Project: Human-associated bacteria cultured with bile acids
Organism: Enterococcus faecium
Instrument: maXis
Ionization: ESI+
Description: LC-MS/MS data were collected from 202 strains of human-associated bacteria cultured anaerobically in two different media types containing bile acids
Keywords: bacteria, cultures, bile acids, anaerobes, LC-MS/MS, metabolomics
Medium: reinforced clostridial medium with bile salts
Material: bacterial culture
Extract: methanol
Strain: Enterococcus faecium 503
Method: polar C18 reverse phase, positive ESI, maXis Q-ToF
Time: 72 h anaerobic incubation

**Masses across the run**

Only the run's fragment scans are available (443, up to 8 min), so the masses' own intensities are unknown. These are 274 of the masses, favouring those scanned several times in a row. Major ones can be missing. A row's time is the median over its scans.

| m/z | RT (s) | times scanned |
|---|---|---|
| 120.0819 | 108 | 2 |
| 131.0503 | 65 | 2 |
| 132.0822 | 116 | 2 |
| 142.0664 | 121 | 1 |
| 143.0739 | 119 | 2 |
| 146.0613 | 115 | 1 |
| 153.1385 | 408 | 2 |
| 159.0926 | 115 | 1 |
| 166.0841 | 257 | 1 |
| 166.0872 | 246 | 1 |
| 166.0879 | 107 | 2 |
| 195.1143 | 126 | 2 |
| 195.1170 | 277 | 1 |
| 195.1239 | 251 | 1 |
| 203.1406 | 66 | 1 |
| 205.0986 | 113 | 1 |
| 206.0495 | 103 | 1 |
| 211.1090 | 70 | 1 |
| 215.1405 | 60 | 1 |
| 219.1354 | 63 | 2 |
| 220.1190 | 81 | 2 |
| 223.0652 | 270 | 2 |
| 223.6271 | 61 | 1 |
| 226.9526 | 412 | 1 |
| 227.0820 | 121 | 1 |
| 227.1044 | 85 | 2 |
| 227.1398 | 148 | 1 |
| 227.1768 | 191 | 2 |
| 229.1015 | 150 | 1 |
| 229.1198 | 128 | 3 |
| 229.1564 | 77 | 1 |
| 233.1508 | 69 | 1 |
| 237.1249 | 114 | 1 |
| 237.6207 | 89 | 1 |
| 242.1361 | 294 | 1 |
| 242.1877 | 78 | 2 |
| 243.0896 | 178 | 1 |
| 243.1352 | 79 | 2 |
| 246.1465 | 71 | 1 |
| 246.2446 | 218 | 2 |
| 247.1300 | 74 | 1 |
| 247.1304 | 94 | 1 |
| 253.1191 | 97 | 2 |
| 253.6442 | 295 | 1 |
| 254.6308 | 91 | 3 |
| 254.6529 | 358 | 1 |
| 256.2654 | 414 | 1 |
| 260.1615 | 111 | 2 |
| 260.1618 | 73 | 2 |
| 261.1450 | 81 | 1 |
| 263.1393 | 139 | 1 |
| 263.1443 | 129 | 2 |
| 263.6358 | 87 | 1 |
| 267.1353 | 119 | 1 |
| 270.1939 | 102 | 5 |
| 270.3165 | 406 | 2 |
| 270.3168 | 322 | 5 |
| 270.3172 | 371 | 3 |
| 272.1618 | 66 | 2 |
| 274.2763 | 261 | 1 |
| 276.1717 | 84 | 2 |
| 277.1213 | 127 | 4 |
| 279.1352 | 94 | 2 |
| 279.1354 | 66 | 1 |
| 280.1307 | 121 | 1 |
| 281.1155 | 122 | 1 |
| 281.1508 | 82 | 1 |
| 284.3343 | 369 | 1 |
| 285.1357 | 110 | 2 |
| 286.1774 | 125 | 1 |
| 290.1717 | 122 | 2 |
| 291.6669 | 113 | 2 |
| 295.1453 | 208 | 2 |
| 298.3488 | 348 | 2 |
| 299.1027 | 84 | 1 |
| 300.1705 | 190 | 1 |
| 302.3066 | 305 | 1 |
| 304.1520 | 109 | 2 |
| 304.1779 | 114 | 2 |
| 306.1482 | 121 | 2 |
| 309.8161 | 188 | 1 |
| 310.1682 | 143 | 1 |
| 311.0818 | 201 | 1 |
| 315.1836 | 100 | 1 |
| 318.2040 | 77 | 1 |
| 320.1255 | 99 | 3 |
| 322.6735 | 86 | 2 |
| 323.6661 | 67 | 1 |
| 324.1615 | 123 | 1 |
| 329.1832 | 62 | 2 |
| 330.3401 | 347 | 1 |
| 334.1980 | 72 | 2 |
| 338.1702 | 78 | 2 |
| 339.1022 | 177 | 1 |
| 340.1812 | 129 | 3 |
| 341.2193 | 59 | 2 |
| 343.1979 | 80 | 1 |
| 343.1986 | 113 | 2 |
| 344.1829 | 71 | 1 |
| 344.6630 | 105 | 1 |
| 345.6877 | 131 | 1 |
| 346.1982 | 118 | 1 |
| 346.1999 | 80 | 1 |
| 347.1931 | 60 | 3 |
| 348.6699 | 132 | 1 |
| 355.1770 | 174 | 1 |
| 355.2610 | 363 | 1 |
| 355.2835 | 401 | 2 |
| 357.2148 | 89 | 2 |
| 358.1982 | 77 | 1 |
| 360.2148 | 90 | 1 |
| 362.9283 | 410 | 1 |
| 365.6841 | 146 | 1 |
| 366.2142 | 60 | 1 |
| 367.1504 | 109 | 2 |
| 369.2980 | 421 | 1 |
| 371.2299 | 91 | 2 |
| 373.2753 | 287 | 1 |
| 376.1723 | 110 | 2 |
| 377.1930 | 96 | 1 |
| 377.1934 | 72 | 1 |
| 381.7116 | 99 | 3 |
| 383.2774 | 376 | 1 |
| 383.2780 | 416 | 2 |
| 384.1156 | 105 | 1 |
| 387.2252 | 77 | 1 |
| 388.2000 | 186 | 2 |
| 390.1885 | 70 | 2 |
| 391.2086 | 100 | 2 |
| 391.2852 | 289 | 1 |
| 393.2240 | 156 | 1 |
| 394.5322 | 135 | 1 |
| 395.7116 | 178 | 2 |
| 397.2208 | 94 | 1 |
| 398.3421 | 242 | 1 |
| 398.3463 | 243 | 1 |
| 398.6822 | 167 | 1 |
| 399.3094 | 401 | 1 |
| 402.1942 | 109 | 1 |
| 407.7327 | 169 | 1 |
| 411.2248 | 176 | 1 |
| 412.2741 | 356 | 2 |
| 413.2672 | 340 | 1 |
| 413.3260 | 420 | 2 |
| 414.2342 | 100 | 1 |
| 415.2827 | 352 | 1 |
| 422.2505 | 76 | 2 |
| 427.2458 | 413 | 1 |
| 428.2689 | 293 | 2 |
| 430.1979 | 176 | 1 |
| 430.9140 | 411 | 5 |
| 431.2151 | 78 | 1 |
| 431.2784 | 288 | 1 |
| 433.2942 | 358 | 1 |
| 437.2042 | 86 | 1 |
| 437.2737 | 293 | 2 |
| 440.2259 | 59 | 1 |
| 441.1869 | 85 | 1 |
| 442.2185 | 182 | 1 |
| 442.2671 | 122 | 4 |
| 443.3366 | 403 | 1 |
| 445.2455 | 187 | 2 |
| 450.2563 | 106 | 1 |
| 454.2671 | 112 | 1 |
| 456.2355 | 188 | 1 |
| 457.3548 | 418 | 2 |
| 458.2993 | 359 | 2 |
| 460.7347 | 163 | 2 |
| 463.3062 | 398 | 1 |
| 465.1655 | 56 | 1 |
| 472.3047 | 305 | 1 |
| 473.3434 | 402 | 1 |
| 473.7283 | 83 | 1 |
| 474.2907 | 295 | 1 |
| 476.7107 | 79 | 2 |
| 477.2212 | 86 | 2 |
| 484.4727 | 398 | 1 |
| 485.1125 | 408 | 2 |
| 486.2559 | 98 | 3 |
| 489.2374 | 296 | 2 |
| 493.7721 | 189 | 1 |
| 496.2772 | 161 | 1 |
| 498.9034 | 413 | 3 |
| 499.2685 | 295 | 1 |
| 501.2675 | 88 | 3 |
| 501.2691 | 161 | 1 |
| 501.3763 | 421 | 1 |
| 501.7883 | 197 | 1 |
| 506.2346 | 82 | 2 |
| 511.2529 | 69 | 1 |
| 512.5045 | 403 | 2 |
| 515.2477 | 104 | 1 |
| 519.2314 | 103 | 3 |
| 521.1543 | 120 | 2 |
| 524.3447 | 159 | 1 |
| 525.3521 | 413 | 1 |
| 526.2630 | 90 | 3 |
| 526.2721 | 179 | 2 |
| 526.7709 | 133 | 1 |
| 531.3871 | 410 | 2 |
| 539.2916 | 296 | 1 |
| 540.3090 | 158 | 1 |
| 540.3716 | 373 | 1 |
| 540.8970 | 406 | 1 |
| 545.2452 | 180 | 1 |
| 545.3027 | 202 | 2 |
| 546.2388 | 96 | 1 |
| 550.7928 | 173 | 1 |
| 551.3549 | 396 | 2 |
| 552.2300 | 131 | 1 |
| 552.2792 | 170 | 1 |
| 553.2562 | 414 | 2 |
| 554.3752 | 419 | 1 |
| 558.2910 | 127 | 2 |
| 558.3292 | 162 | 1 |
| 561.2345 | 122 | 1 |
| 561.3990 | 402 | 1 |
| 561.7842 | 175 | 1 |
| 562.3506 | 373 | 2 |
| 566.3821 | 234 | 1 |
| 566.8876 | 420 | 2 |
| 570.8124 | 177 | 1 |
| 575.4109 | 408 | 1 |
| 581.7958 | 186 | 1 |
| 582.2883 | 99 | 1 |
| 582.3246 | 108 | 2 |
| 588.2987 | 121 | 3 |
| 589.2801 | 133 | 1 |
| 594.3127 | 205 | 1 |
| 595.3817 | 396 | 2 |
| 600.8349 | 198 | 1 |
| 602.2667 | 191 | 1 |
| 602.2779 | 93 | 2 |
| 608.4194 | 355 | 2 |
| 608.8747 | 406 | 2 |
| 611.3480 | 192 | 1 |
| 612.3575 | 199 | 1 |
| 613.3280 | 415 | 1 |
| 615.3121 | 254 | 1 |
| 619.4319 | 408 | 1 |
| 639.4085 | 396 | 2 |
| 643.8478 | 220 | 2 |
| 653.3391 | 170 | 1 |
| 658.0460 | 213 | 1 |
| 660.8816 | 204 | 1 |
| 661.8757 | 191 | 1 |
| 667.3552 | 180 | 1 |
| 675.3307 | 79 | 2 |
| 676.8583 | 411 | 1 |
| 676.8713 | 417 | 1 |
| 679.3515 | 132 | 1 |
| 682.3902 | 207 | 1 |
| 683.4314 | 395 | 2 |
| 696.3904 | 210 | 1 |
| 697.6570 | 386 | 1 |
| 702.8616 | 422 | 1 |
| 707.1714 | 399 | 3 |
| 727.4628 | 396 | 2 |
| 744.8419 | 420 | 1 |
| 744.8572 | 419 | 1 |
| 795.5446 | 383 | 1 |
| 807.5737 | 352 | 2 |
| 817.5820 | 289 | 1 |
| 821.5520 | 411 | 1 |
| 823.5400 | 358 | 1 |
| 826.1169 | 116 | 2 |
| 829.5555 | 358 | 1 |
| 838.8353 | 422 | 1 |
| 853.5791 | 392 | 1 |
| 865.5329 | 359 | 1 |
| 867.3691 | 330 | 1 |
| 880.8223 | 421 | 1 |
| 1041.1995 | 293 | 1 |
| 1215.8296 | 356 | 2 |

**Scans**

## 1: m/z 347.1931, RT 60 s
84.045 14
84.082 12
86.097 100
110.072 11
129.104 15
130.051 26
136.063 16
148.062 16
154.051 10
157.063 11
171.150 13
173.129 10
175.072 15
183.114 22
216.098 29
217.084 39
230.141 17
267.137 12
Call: Ion C14H27N4O6+, likely [M+H]+ of C14H26N4O6; structure open. Confidence 0.97. Likely class: Polypeptides.
Ranked candidates for C14H26N4O6 [M+H]+:
11% Ile-Asn-Thr, CCC(C)C(N)C(=O)NC(CC(N)=O)C(=O)NC(C(=O)O)C(C)O
9% Leu-Asn-Thr, CC(C)CC(N)C(=O)NC(CC(N)=O)C(=O)NC(C(=O)O)C(C)O
80% not listed
Peak formulas, by exact mass:
84.045 C4H6NO+
84.082 C5H10N+
86.097 C5H12N+
136.063 C7H8N2O+•
148.062 C8H8N2O+•
157.063 C9H7N3+•
171.150 C9H19N2O+
173.129 C8H17N2O2+
175.072 C6H11N2O4+
216.098 C8H14N3O4+
217.084 C11H11N3O2+•

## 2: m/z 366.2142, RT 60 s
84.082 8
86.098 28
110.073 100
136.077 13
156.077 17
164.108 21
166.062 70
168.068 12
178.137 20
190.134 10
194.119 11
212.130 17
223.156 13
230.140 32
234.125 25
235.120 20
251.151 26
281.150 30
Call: [M+H]+ of C17H27N5O4; a weak lead is CCC(C)C(N)C(=O)NC(Cc1cnc[nH]1)C(=O)N1CCCC1C(=O)O or something close to it. Confidence 0.52.
Peak formulas, by exact mass:
136.077 C8H10NO+
156.077 C6H10N3O2+
164.108 C10H14NO+
166.062 C7H8N3O2+
190.134 C11H16N3+
212.130 C14H16N2+•
223.156 C11H19N4O+
234.125 C14H18O3+•
251.151 C12H19N4O2+
281.150 C14H21N2O4+

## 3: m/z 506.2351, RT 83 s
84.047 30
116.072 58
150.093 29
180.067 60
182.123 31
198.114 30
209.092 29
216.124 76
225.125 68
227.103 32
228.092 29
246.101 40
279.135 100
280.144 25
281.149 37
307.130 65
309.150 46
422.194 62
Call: Ion C21H36N3O11+, likely [M+H]+ of C21H35N3O11; structure open. Confidence 0.71.
Ranked candidates for C21H35N3O11 [M+H]+:
13% CC(C)C(NCC(=O)C(O)C(O)C(O)CO)C(=O)NC(CCC(=O)O)C(=O)N1CCCC1C(=O)O (in silico)
87% not listed
Peak formulas, by exact mass:
116.072 C5H10NO2+
180.067 C12H8N2+•
198.114 C13H14N2+•
209.092 C10H13N2O3+
216.124 C10H18NO4+
225.125 C14H15N3+•
227.103 C10H15N2O4+
246.101 C13H14N2O3+•
279.135 C14H19N2O4+
281.149 C14H21N2O4+
309.150 C20H21O3+
422.194 C20H28N3O7+

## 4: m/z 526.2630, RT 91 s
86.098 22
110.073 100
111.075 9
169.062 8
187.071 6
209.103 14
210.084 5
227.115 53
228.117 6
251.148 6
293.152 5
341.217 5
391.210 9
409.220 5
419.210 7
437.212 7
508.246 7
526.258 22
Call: Ion C22H36N7O8+, likely [M+H]+ of C22H35N7O8; structure open. Confidence 0.94. Likely class: Polypeptides.
Ranked candidates for C22H35N7O8 [M+H]+:
14% CCC(C)C(NC(=O)CNC(=O)C(N)CCC(=O)O)C(=O)NC(Cc1cnc[nH]1)C(=O)NC(C)C(=O)O (in silico)
8% CC(C)CC(NC(=O)CNC(=O)C(N)CCC(=O)O)C(=O)NC(Cc1cnc[nH]1)C(=O)NC(C)C(=O)O
78% not listed
Peak formulas, by exact mass:
169.062 C7H9N2O3+
187.071 C7H11N2O4+
209.103 C9H13N4O2+
409.220 C18H29N6O5+
437.212 C19H29N6O6+
526.258 C22H36N7O8+ precursor

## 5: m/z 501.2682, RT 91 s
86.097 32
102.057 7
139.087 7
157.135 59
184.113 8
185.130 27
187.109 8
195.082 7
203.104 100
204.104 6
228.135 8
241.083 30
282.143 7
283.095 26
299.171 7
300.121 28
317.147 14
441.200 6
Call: Ion C21H37N6O8+, likely [M+H]+ of C21H36N6O8; structure open. Confidence 0.95. Likely class: Polypeptides.
Ranked candidates for C21H36N6O8 [M+H]+:
7% CC(C)CC(NC(=O)C(C)N)C(=O)NC(CC(N)=O)C(=O)N1CCCC1C(=O)NC(CO)C(=O)O (in silico)
4% CCC(C)C(NC(=O)C(C)N)C(=O)NC(CC(N)=O)C(=O)N1CCCC1C(=O)NC(CO)C(=O)O (in silico)
89% not listed
Peak formulas, by exact mass:
86.097 C5H12N+
139.087 C7H11N2O+
184.113 C13H14N+
228.135 C10H18N3O3+
441.200 C19H29N4O8+

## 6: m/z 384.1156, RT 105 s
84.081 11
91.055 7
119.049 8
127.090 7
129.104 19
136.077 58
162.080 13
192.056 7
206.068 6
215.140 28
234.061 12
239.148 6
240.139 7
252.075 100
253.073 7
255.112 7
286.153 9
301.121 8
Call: [M+H]+ of C14H17N5O8; a weak lead is S-N6-succinyladenosine, O=C(O)CC(Nc1ncnc2c1ncn2C1OC(CO)C(O)C1O)C(=O)O or something close to it. This scan alone may not settle the call. Confidence 0.69.
Ranked candidates for C14H17N5O8 [M+H]+:
46% S-N6-succinyladenosine, O=C(O)CC(Nc1ncnc2c1ncn2C1OC(CO)C(O)C1O)C(=O)O
54% not listed
Peak formulas, by exact mass:
84.081 C5H10N+
91.055 C7H7+
119.049 C8H7O+
206.068 C8H8N5O2+
252.075 C11H12N2O5+•
253.073 C13H9N4O2+

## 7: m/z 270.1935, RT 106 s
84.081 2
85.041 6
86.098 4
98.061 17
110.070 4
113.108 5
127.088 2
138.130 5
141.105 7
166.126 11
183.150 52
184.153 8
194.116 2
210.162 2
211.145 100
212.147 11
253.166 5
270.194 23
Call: Ion C12H24N5O2+, likely [M+H]+ of C12H23N5O2; structure open. Confidence 0.91. Likely class: Carboxylic acids and derivatives. This scan alone may not settle the call.
Ranked candidates for C12H23N5O2 [M+H]+:
31% cyclo(L-Leu-Arg), CC(C)CC1NC(=O)C(CCCNC(=N)N)NC1=O
6% CCC(C)C1NC(=O)C(CCCNC(=N)N)NC1=O (in silico)
63% not listed
Peak formulas, by exact mass:
113.108 C6H13N2+
183.150 C10H19N2O+
211.145 C11H19N2O2+
253.166 C12H21N4O2+
270.194 C12H24N5O2+ precursor

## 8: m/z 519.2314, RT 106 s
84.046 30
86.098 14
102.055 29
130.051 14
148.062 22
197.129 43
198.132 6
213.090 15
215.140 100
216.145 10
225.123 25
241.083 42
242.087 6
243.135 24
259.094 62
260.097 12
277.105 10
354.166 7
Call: Ion C21H35N4O11+, likely [M+H]+ of C21H34N4O11; structure open. Confidence 0.98. Likely class: Polypeptides.
Ranked candidates for C21H34N4O11 [M+H]+:
15% CC(C)CC(NC(=O)C(N)CCC(=O)O)C(=O)NC(CCC(=O)O)C(=O)NC(CCC(=O)O)C(=O)O (in silico)
85% not listed
Peak formulas, by exact mass:
102.055 C4H8NO2+
197.129 C10H17N2O2+
215.140 C13H17N3+•
225.123 C11H17N2O3+
241.083 C10H13N2O5+
243.135 C14H17N3O+•
259.094 C10H15N2O6+
277.105 C10H17N2O7+
354.166 C16H24N3O6+

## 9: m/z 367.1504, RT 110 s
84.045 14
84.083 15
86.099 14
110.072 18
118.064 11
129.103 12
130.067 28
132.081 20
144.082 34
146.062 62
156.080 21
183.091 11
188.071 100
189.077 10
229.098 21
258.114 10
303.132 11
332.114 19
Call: [M+H]+ of C17H22N2O7; best candidate, uncertain: 1-beta-D-Glucopyranosyl-L-tryptophan, NC(Cc1cn(C2OC(CO)C(O)C(O)C2O)c2ccccc12)C(=O)O. Confidence 0.68.
Ranked candidates for C17H22N2O7 [M+H]+:
68% 1-beta-D-Glucopyranosyl-L-tryptophan, NC(Cc1cn(C2OC(CO)C(O)C(O)C2O)c2ccccc12)C(=O)O
9% Tryptophan 2-C-mannoside, NC(Cc1c(C2OC(CO)C(O)C(O)C2O)[nH]c2ccccc12)C(=O)O
23% not listed
Peak formulas, by exact mass:
84.045 C4H6NO+
118.064 C8H8N+
129.103 C6H13N2O+
132.081 C9H10N+
183.091 C12H11N2+
188.071 C11H10NO2+
229.098 C13H13N2O2+
303.132 C16H19N2O4+
332.114 C17H18NO6+

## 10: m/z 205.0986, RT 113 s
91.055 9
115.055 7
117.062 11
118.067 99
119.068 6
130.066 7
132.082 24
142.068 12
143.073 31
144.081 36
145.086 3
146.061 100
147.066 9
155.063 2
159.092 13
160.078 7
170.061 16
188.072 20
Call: C11H12N2O2, seen as [M+H]+. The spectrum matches Tryptophan, NC(Cc1c[nH]c2ccccc12)C(=O)O (MSI level 2).
Peak formulas, by exact mass:
91.055 C7H7+
115.055 C9H7+
130.066 C9H8N+ indolylmethyl (quinolinium)
143.073 C10H9N+•
144.081 C10H10N+
146.061 C9H8NO+
159.092 C10H11N2+ tryptophan immonium
170.061 C11H8NO+

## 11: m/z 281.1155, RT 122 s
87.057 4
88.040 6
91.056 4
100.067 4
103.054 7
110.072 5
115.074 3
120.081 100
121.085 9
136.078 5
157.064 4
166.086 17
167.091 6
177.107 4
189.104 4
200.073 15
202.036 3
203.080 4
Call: [M+H]+ of C13H16N2O5: Asp-Phe, NC(CC(=O)O)C(=O)NC(Cc1ccccc1)C(=O)O, or an isomer much like it. Confidence 0.91. Likely class: Carboxylic acids and derivatives.
Peak formulas, by exact mass:
103.054 C8H7+
120.081 C8H10N+
166.086 C9H12NO2+

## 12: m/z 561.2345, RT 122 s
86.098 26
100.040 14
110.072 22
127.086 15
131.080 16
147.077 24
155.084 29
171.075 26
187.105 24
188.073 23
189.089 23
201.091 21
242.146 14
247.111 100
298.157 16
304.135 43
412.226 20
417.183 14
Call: [M+NH4]+ of C23H34N3O10P; probably phosphoramidon, CC(C)CC(NP(=O)(O)OC1OC(C)C(O)C(O)C1O)C(=O)NC(Cc1c[nH]c2ccccc12)C(=O)O or a near isomer. This scan alone may not settle the call. Confidence 0.78.
Ranked candidates for C23H34N3O10P [M+NH4]+:
40% phosphoramidon, CC(C)CC(NP(=O)(O)OC1OC(C)C(O)C(O)C1O)C(=O)NC(Cc1c[nH]c2ccccc12)C(=O)O
60% not listed
Peak formulas, by exact mass:
110.072 C5H8N3+
127.086 C6H11N2O+
147.077 C5H11N2O3+
155.084 C5H16O3P+
171.075 C7H11N2O3+
412.226 C21H35NO5P+
417.183 C21H28N3O4P+•

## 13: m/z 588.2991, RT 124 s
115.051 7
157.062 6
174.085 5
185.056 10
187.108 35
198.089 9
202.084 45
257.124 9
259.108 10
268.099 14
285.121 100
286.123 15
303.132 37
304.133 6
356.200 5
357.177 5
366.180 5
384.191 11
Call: Ion C24H42N7O10+, likely [M+H]+ of C24H41N7O10; structure open. Confidence 0.93. Likely class: Carboxylic acids and derivatives.
Peak formulas, by exact mass:
115.051 C4H7N2O2+
187.108 C8H15N2O3+
202.084 C8H8N7+
259.108 C14H15N2O3+
366.180 C21H24N3O3+
384.191 C21H26N3O4+

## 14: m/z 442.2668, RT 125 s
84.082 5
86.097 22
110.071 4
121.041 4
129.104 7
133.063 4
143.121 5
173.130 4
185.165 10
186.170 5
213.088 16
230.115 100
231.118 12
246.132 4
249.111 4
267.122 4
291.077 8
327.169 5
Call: Ion C20H36N5O6+, likely [M+H]+ of C20H35N5O6; structure open. Confidence 0.92.
Ranked candidates for C20H35N5O6 [M+H]+:
9% CC(C)CC(N)C(=O)NC(C(=O)N1CCCC1C(=O)NC(CC(N)=O)C(=O)O)C(C)C (in silico)
6% CCC(C)C(N)C(=O)NC(C(=O)N1CCCC1C(=O)NC(CC(N)=O)C(=O)O)C(C)C (in silico)
85% not listed
Peak formulas, by exact mass:
86.097 C5H12N+
110.071 C5H8N3+
185.165 C10H21N2O+

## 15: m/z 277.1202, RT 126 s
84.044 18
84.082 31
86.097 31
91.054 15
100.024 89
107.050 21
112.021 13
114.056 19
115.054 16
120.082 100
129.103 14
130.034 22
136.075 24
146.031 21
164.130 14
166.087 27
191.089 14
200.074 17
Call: Ion C14H17N2O4+, likely [M+H]+ of C14H16N2O4; structure open. This scan alone may not settle the call. Confidence 0.74.
Peak formulas, by exact mass:
84.044 C4H6NO+
86.097 C5H12N+
91.054 C7H7+
107.050 C7H7O+
114.056 C5H8NO2+
115.054 C9H7+
120.082 C8H10N+
129.103 C6H13N2O+
136.075 C8H10NO+
166.087 C9H12NO2+

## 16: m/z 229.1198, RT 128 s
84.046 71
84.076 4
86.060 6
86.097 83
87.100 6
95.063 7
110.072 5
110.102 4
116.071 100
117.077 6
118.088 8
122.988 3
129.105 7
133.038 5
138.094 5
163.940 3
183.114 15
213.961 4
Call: Ion C10H17N2O4+, likely [M+H]+ of C10H16N2O4; structure open. This scan alone may not settle the call. Confidence 0.75.
Ranked candidates for C10H16N2O4 [M+H]+:
13% Hydroxyprolyl-Proline, O=C(O)C1CCCN1C(=O)C1CC(O)CN1
87% not listed
Peak formulas, by exact mass:
86.060 C4H8NO+
86.097 C5H12N+
116.071 C5H10NO2+

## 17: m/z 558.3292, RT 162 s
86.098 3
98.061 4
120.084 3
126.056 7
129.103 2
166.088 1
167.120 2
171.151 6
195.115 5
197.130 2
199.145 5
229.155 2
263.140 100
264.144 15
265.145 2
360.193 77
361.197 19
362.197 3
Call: [M+H]+ of C29H43N5O6; probably CC(C)C(N)C(=O)NC(C(=O)N1CCCC1C(=O)N1CCCC1C(=O)NC(Cc1ccccc1)C(=O)O)C(C)C or a near isomer. Confidence 0.78. Likely class: Polypeptides.
Peak formulas, by exact mass:
199.145 C10H19N2O2+
263.140 C14H19N2O3+
360.193 C19H26N3O4+

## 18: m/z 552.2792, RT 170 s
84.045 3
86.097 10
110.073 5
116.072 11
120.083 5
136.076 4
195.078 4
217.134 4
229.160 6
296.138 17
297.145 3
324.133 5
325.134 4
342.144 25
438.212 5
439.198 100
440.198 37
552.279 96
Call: [M+Na]+ of C27H39N5O6; a weak lead is CCC(C)C(NC(=O)C1CCCN1C(=O)C(Cc1ccccc1)NC(=O)C1CCCN1C(=O)CN)C(=O)O or something close to it. Confidence 0.51.
Ranked candidates for C27H39N5O6 [M+Na]+:
11% CCC(C)C(NC(=O)C1CCCN1C(=O)C(Cc1ccccc1)NC(=O)C1CCCN1C(=O)CN)C(=O)O
5% CC(C)CC(NC(=O)C1CCCN1C(=O)C(Cc1ccccc1)NC(=O)C1CCCN1C(=O)CN)C(=O)O
84% not listed
Peak formulas, by exact mass:
86.097 C5H12N+
136.076 C8H10NO+
195.078 C12H12NaO+
552.279 C27H39N5NaO6+ precursor

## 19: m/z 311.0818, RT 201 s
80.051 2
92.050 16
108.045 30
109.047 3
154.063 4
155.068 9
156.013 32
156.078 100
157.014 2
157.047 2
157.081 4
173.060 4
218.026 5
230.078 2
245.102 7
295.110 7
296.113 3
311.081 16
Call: [M+H]+ of C12H14N4O4S, probably Sulfadimethoxine, COc1cc(NS(=O)(=O)c2ccc(N)cc2)nc(OC)n1. Confidence 0.78. Likely class: Benzene and substituted derivatives.
Ranked candidates for C12H14N4O4S [M+H]+:
78% Sulfadimethoxine, COc1cc(NS(=O)(=O)c2ccc(N)cc2)nc(OC)n1
9% sulphamoprine, COc1cc(OC)nc(NS(=O)(=O)c2ccc(N)cc2)n1
5% Sulfadoxine, COc1ncnc(NS(=O)(=O)c2ccc(N)cc2)c1OC
8% not listed
Peak formulas, by exact mass:
92.050 C6H6N+ (piece *c1ccc(N)cc1)
218.026 C11H8NO2S+
245.102 C12H13N4O2+
311.081 C12H15N4O4S+ precursor

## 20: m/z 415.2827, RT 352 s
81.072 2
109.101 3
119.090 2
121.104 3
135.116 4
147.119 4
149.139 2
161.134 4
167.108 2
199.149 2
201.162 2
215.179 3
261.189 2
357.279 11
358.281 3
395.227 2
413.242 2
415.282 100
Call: [M+Na]+ of C24H40O4; probably Deoxycholic acid, CC(CCC(=O)O)C1CCC2C3CCC4CC(O)CCC4(C)C3CC(O)C12C or a near isomer.

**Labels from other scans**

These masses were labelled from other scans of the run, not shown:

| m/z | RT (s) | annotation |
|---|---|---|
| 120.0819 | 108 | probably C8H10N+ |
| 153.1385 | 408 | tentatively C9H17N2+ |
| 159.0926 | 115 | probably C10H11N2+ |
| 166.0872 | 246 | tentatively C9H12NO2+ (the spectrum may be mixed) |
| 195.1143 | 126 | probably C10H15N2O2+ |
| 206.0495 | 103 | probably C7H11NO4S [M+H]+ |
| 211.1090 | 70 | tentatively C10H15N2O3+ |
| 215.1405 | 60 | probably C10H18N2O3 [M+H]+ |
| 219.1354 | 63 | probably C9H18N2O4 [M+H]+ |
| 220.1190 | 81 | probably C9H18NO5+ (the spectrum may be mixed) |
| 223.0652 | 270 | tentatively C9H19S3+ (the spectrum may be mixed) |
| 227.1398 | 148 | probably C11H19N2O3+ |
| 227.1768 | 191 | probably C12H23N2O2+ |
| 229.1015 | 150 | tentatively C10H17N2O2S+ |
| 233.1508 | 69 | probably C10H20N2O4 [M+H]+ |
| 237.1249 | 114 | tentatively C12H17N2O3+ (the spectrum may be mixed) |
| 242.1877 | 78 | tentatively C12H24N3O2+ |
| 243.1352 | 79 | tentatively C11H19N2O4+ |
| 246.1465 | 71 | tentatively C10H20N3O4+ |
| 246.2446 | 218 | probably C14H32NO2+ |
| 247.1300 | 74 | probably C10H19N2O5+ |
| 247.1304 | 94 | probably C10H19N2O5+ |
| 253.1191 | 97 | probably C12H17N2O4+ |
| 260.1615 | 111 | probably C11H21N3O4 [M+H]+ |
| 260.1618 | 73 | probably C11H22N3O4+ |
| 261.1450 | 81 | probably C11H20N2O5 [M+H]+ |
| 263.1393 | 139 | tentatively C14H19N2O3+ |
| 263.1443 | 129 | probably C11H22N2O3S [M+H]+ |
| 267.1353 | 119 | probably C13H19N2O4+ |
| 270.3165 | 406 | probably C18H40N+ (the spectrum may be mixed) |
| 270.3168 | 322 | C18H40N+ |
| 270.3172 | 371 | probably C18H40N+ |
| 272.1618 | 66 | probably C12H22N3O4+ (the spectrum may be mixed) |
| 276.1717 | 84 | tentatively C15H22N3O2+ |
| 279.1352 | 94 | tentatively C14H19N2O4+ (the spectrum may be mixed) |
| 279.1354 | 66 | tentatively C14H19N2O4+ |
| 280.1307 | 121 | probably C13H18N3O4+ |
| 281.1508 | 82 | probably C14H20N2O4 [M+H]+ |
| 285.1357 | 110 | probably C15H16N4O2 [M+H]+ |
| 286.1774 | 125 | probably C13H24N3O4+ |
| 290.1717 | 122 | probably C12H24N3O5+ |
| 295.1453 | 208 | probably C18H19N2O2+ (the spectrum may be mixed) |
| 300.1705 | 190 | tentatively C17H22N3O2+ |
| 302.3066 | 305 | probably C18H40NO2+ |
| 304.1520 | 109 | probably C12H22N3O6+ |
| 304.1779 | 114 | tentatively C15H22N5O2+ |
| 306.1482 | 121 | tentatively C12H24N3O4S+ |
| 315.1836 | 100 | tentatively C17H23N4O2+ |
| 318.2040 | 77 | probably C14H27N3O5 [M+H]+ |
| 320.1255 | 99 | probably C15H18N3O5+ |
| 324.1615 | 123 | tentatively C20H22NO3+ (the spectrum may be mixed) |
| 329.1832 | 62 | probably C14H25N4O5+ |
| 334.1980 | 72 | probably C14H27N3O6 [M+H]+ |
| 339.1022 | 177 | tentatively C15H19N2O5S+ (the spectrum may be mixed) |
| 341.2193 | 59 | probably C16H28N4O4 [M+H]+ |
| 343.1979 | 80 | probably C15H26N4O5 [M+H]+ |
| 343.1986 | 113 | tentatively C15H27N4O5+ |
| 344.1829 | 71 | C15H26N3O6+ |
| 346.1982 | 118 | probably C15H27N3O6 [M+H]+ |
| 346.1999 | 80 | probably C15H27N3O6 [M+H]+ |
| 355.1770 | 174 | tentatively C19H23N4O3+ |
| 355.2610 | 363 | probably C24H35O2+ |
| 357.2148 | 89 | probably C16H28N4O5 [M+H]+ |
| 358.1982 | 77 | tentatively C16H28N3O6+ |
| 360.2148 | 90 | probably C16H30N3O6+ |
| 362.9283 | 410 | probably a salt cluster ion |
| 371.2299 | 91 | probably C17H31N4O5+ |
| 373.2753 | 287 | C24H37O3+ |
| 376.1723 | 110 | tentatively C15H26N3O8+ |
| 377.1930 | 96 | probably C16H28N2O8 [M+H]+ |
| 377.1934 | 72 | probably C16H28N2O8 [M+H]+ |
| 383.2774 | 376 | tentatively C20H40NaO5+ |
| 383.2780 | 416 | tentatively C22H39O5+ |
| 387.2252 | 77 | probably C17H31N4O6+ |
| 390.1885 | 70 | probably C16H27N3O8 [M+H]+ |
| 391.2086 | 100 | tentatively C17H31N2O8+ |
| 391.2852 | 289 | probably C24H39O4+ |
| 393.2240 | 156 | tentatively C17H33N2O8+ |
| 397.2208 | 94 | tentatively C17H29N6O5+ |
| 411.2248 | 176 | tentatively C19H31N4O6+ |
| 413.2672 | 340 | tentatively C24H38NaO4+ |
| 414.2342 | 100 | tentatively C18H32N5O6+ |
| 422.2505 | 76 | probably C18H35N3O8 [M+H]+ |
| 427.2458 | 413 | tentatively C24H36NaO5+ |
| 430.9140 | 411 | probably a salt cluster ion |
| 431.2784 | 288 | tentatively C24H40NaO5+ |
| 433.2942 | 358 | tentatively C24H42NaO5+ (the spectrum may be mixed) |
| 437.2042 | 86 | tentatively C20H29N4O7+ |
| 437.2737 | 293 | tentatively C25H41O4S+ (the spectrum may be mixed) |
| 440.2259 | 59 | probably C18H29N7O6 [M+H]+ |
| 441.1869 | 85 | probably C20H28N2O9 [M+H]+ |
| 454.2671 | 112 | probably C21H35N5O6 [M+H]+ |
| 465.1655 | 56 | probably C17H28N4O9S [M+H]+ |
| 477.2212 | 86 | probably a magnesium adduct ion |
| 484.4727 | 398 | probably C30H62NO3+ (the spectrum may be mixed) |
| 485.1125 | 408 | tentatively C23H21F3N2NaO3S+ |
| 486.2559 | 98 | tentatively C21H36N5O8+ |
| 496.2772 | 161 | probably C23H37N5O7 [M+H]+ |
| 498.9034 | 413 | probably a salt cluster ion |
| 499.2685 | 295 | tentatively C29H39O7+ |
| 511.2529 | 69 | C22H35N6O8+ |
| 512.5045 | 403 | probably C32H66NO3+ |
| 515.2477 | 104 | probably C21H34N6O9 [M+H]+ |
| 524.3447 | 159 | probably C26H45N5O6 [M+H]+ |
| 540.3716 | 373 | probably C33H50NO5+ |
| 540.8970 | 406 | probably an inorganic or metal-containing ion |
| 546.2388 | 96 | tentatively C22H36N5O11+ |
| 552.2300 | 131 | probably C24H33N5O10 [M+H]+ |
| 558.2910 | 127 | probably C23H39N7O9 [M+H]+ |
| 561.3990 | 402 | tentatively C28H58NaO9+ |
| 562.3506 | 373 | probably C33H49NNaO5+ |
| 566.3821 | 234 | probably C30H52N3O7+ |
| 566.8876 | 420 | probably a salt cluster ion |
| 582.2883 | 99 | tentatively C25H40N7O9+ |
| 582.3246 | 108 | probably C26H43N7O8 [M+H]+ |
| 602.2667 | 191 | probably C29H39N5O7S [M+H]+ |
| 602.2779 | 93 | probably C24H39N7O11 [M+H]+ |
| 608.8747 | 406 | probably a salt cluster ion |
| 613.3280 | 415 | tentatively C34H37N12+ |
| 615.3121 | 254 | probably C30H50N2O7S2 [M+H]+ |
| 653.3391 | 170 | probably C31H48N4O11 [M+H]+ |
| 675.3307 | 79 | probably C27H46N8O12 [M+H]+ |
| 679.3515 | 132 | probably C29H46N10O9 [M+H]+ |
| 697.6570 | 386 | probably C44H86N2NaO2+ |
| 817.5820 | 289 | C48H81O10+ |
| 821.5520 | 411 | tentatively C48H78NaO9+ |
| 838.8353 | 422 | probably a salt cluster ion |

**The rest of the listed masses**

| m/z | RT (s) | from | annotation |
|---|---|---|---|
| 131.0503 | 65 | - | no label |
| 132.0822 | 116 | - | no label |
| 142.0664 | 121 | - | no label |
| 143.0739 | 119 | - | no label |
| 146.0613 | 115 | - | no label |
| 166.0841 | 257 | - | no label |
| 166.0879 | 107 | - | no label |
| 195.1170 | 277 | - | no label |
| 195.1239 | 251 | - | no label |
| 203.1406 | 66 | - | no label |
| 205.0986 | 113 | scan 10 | putatively Tryptophan, C11H12N2O2 [M+H]+ |
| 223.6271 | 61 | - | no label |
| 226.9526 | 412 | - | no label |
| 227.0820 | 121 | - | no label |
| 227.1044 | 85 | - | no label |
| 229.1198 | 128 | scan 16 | probably C10H16N2O4 [M+H]+ |
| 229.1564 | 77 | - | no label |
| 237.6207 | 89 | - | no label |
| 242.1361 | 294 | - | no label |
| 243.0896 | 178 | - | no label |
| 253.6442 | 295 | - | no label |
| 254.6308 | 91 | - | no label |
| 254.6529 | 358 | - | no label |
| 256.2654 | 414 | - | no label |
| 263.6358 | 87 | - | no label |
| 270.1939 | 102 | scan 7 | probably C12H23N5O2 [M+H]+ |
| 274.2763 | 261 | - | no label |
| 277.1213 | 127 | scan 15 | probably C14H16N2O4 [M+H]+ |
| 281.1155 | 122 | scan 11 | Asp-Phe or an isomer, C13H16N2O5 [M+H]+ |
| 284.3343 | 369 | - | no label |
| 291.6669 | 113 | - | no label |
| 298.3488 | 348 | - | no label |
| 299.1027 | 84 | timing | probably [M+K]+ of the molecule that gives 261.1450 (C11H20N2O5) |
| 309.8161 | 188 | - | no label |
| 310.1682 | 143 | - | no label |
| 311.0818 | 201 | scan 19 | likely Sulfadimethoxine, C12H14N4O4S [M+H]+, often an added standard |
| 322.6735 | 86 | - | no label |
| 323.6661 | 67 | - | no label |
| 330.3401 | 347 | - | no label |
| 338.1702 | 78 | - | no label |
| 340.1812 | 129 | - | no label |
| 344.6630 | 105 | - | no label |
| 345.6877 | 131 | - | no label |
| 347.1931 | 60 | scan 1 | probably C14H26N4O6 [M+H]+ |
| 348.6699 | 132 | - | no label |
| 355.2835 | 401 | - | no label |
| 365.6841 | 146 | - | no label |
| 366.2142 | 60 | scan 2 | tentatively CCC(C)C(N)C(=O)NC(Cc1cnc[nH]1)C(=O)N1CCCC1C(=O)O or an isomer, C17H27N5O4 [M+H]+ |
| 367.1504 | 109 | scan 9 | tentatively 1-beta-D-Glucopyranosyl-L-tryptophan, C17H22N2O7 [M+H]+ |
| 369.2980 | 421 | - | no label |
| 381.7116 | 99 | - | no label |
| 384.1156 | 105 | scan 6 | tentatively S-N6-succinyladenosine or an isomer, C14H17N5O8 [M+H]+ |
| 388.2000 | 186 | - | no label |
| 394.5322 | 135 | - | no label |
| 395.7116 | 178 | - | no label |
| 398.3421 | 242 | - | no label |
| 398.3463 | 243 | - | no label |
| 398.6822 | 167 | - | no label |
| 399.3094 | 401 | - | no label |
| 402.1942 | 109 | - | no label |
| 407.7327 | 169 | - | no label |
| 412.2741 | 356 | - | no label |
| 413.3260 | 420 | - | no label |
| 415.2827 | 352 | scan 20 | likely Deoxycholic acid or an isomer, C24H40O4 [M+Na]+ |
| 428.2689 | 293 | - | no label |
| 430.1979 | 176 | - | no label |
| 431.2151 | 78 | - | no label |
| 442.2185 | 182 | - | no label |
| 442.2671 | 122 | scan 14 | probably C20H35N5O6 [M+H]+ |
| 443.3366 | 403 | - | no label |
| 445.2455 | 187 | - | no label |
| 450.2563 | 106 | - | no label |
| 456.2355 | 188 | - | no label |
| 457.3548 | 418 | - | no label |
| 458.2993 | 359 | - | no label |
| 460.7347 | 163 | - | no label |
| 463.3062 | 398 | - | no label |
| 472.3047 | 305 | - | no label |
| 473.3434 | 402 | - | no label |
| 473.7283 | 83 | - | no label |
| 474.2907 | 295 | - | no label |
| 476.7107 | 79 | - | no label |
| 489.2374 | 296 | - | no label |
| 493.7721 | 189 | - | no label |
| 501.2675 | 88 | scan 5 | probably C21H36N6O8 [M+H]+ |
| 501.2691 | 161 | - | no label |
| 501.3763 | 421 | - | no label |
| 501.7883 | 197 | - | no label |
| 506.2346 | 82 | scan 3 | probably C21H35N3O11 [M+H]+ |
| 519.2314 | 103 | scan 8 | probably C21H34N4O11 [M+H]+ |
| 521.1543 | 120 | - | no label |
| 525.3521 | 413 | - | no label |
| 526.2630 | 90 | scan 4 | probably C22H35N7O8 [M+H]+ |
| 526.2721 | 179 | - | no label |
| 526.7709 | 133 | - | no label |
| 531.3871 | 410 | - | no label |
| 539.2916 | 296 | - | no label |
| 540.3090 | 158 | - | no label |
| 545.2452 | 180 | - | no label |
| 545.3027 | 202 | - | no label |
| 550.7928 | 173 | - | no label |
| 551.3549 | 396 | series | likely a PEG-type polymer or detergent, in a series with steps of C2H4O |
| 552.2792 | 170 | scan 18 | tentatively CCC(C)C(NC(=O)C1CCCN1C(=O)C(Cc1ccccc1)NC(=O)C1CCCN1C(=O)CN)C(=O)O or an isomer, C27H39N5O6 [M+Na]+ |
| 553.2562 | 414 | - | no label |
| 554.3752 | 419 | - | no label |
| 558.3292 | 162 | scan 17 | likely CC(C)C(N)C(=O)NC(C(=O)N1CCCC1C(=O)N1CCCC1C(=O)NC(Cc1ccccc1)C(=O)O)C(C)C or an isomer, C29H43N5O6 [M+H]+ |
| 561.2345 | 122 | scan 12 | likely phosphoramidon or an isomer, C23H34N3O10P [M+NH4]+ |
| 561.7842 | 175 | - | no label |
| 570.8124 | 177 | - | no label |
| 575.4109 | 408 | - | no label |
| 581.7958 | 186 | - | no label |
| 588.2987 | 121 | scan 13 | probably C24H41N7O10 [M+H]+ |
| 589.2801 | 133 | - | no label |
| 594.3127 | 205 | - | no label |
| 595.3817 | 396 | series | likely a PEG-type polymer or detergent, in a series with steps of C2H4O |
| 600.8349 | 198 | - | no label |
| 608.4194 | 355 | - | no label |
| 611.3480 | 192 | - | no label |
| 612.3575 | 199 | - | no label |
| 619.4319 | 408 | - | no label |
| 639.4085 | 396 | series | likely a PEG-type polymer or detergent, in a series with steps of C2H4O |
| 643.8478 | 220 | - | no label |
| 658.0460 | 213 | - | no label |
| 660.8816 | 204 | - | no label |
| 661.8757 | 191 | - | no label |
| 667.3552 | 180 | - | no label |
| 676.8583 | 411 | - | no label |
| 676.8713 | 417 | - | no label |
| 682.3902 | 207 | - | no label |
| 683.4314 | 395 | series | likely a PEG-type polymer or detergent, in a series with steps of C2H4O |
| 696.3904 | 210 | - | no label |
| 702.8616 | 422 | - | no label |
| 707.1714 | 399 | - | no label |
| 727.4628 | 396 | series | likely a PEG-type polymer or detergent, in a series with steps of C2H4O |
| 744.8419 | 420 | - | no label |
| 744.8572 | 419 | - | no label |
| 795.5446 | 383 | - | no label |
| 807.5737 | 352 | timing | probably [2M+Na]+ of the molecule that gives 415.2827 (likely Deoxycholic acid or an isomer) |
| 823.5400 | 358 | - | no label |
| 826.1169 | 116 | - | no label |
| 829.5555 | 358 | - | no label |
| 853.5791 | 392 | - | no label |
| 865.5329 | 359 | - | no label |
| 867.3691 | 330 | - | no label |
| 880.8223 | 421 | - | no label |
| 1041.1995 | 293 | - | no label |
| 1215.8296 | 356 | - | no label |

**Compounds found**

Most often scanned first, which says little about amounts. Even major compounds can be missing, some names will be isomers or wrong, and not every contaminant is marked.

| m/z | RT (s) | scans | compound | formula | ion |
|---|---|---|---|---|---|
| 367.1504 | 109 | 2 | tentatively 1-beta-D-Glucopyranosyl-L-tryptophan | C17H22N2O7 | [M+H]+ |
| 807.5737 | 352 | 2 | likely Deoxycholic acid or an isomer | C24H40O4 | probably [2M+Na]+ |
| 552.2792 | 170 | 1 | tentatively CCC(C)C(NC(=O)C1CCCN1C(=O)C(Cc1ccccc1)NC(=O)C1CCCN1C(=O)CN)C(=O)O or an isomer | C27H39N5O6 | [M+Na]+ |
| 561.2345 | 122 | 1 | likely phosphoramidon or an isomer | C23H34N3O10P | [M+NH4]+ |
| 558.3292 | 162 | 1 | likely CC(C)C(N)C(=O)NC(C(=O)N1CCCC1C(=O)N1CCCC1C(=O)NC(Cc1ccccc1)C(=O)O)C(C)C or an isomer | C29H43N5O6 | [M+H]+ |
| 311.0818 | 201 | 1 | likely Sulfadimethoxine, often an added standard | C12H14N4O4S | [M+H]+ |
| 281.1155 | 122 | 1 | Asp-Phe or an isomer | C13H16N2O5 | [M+H]+ |
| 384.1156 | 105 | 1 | tentatively S-N6-succinyladenosine or an isomer | C14H17N5O8 | [M+H]+ |
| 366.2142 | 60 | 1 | tentatively CCC(C)C(N)C(=O)NC(Cc1cnc[nH]1)C(=O)N1CCCC1C(=O)O or an isomer | C17H27N5O4 | [M+H]+ |
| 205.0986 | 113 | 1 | putatively Tryptophan | C11H12N2O2 | [M+H]+ |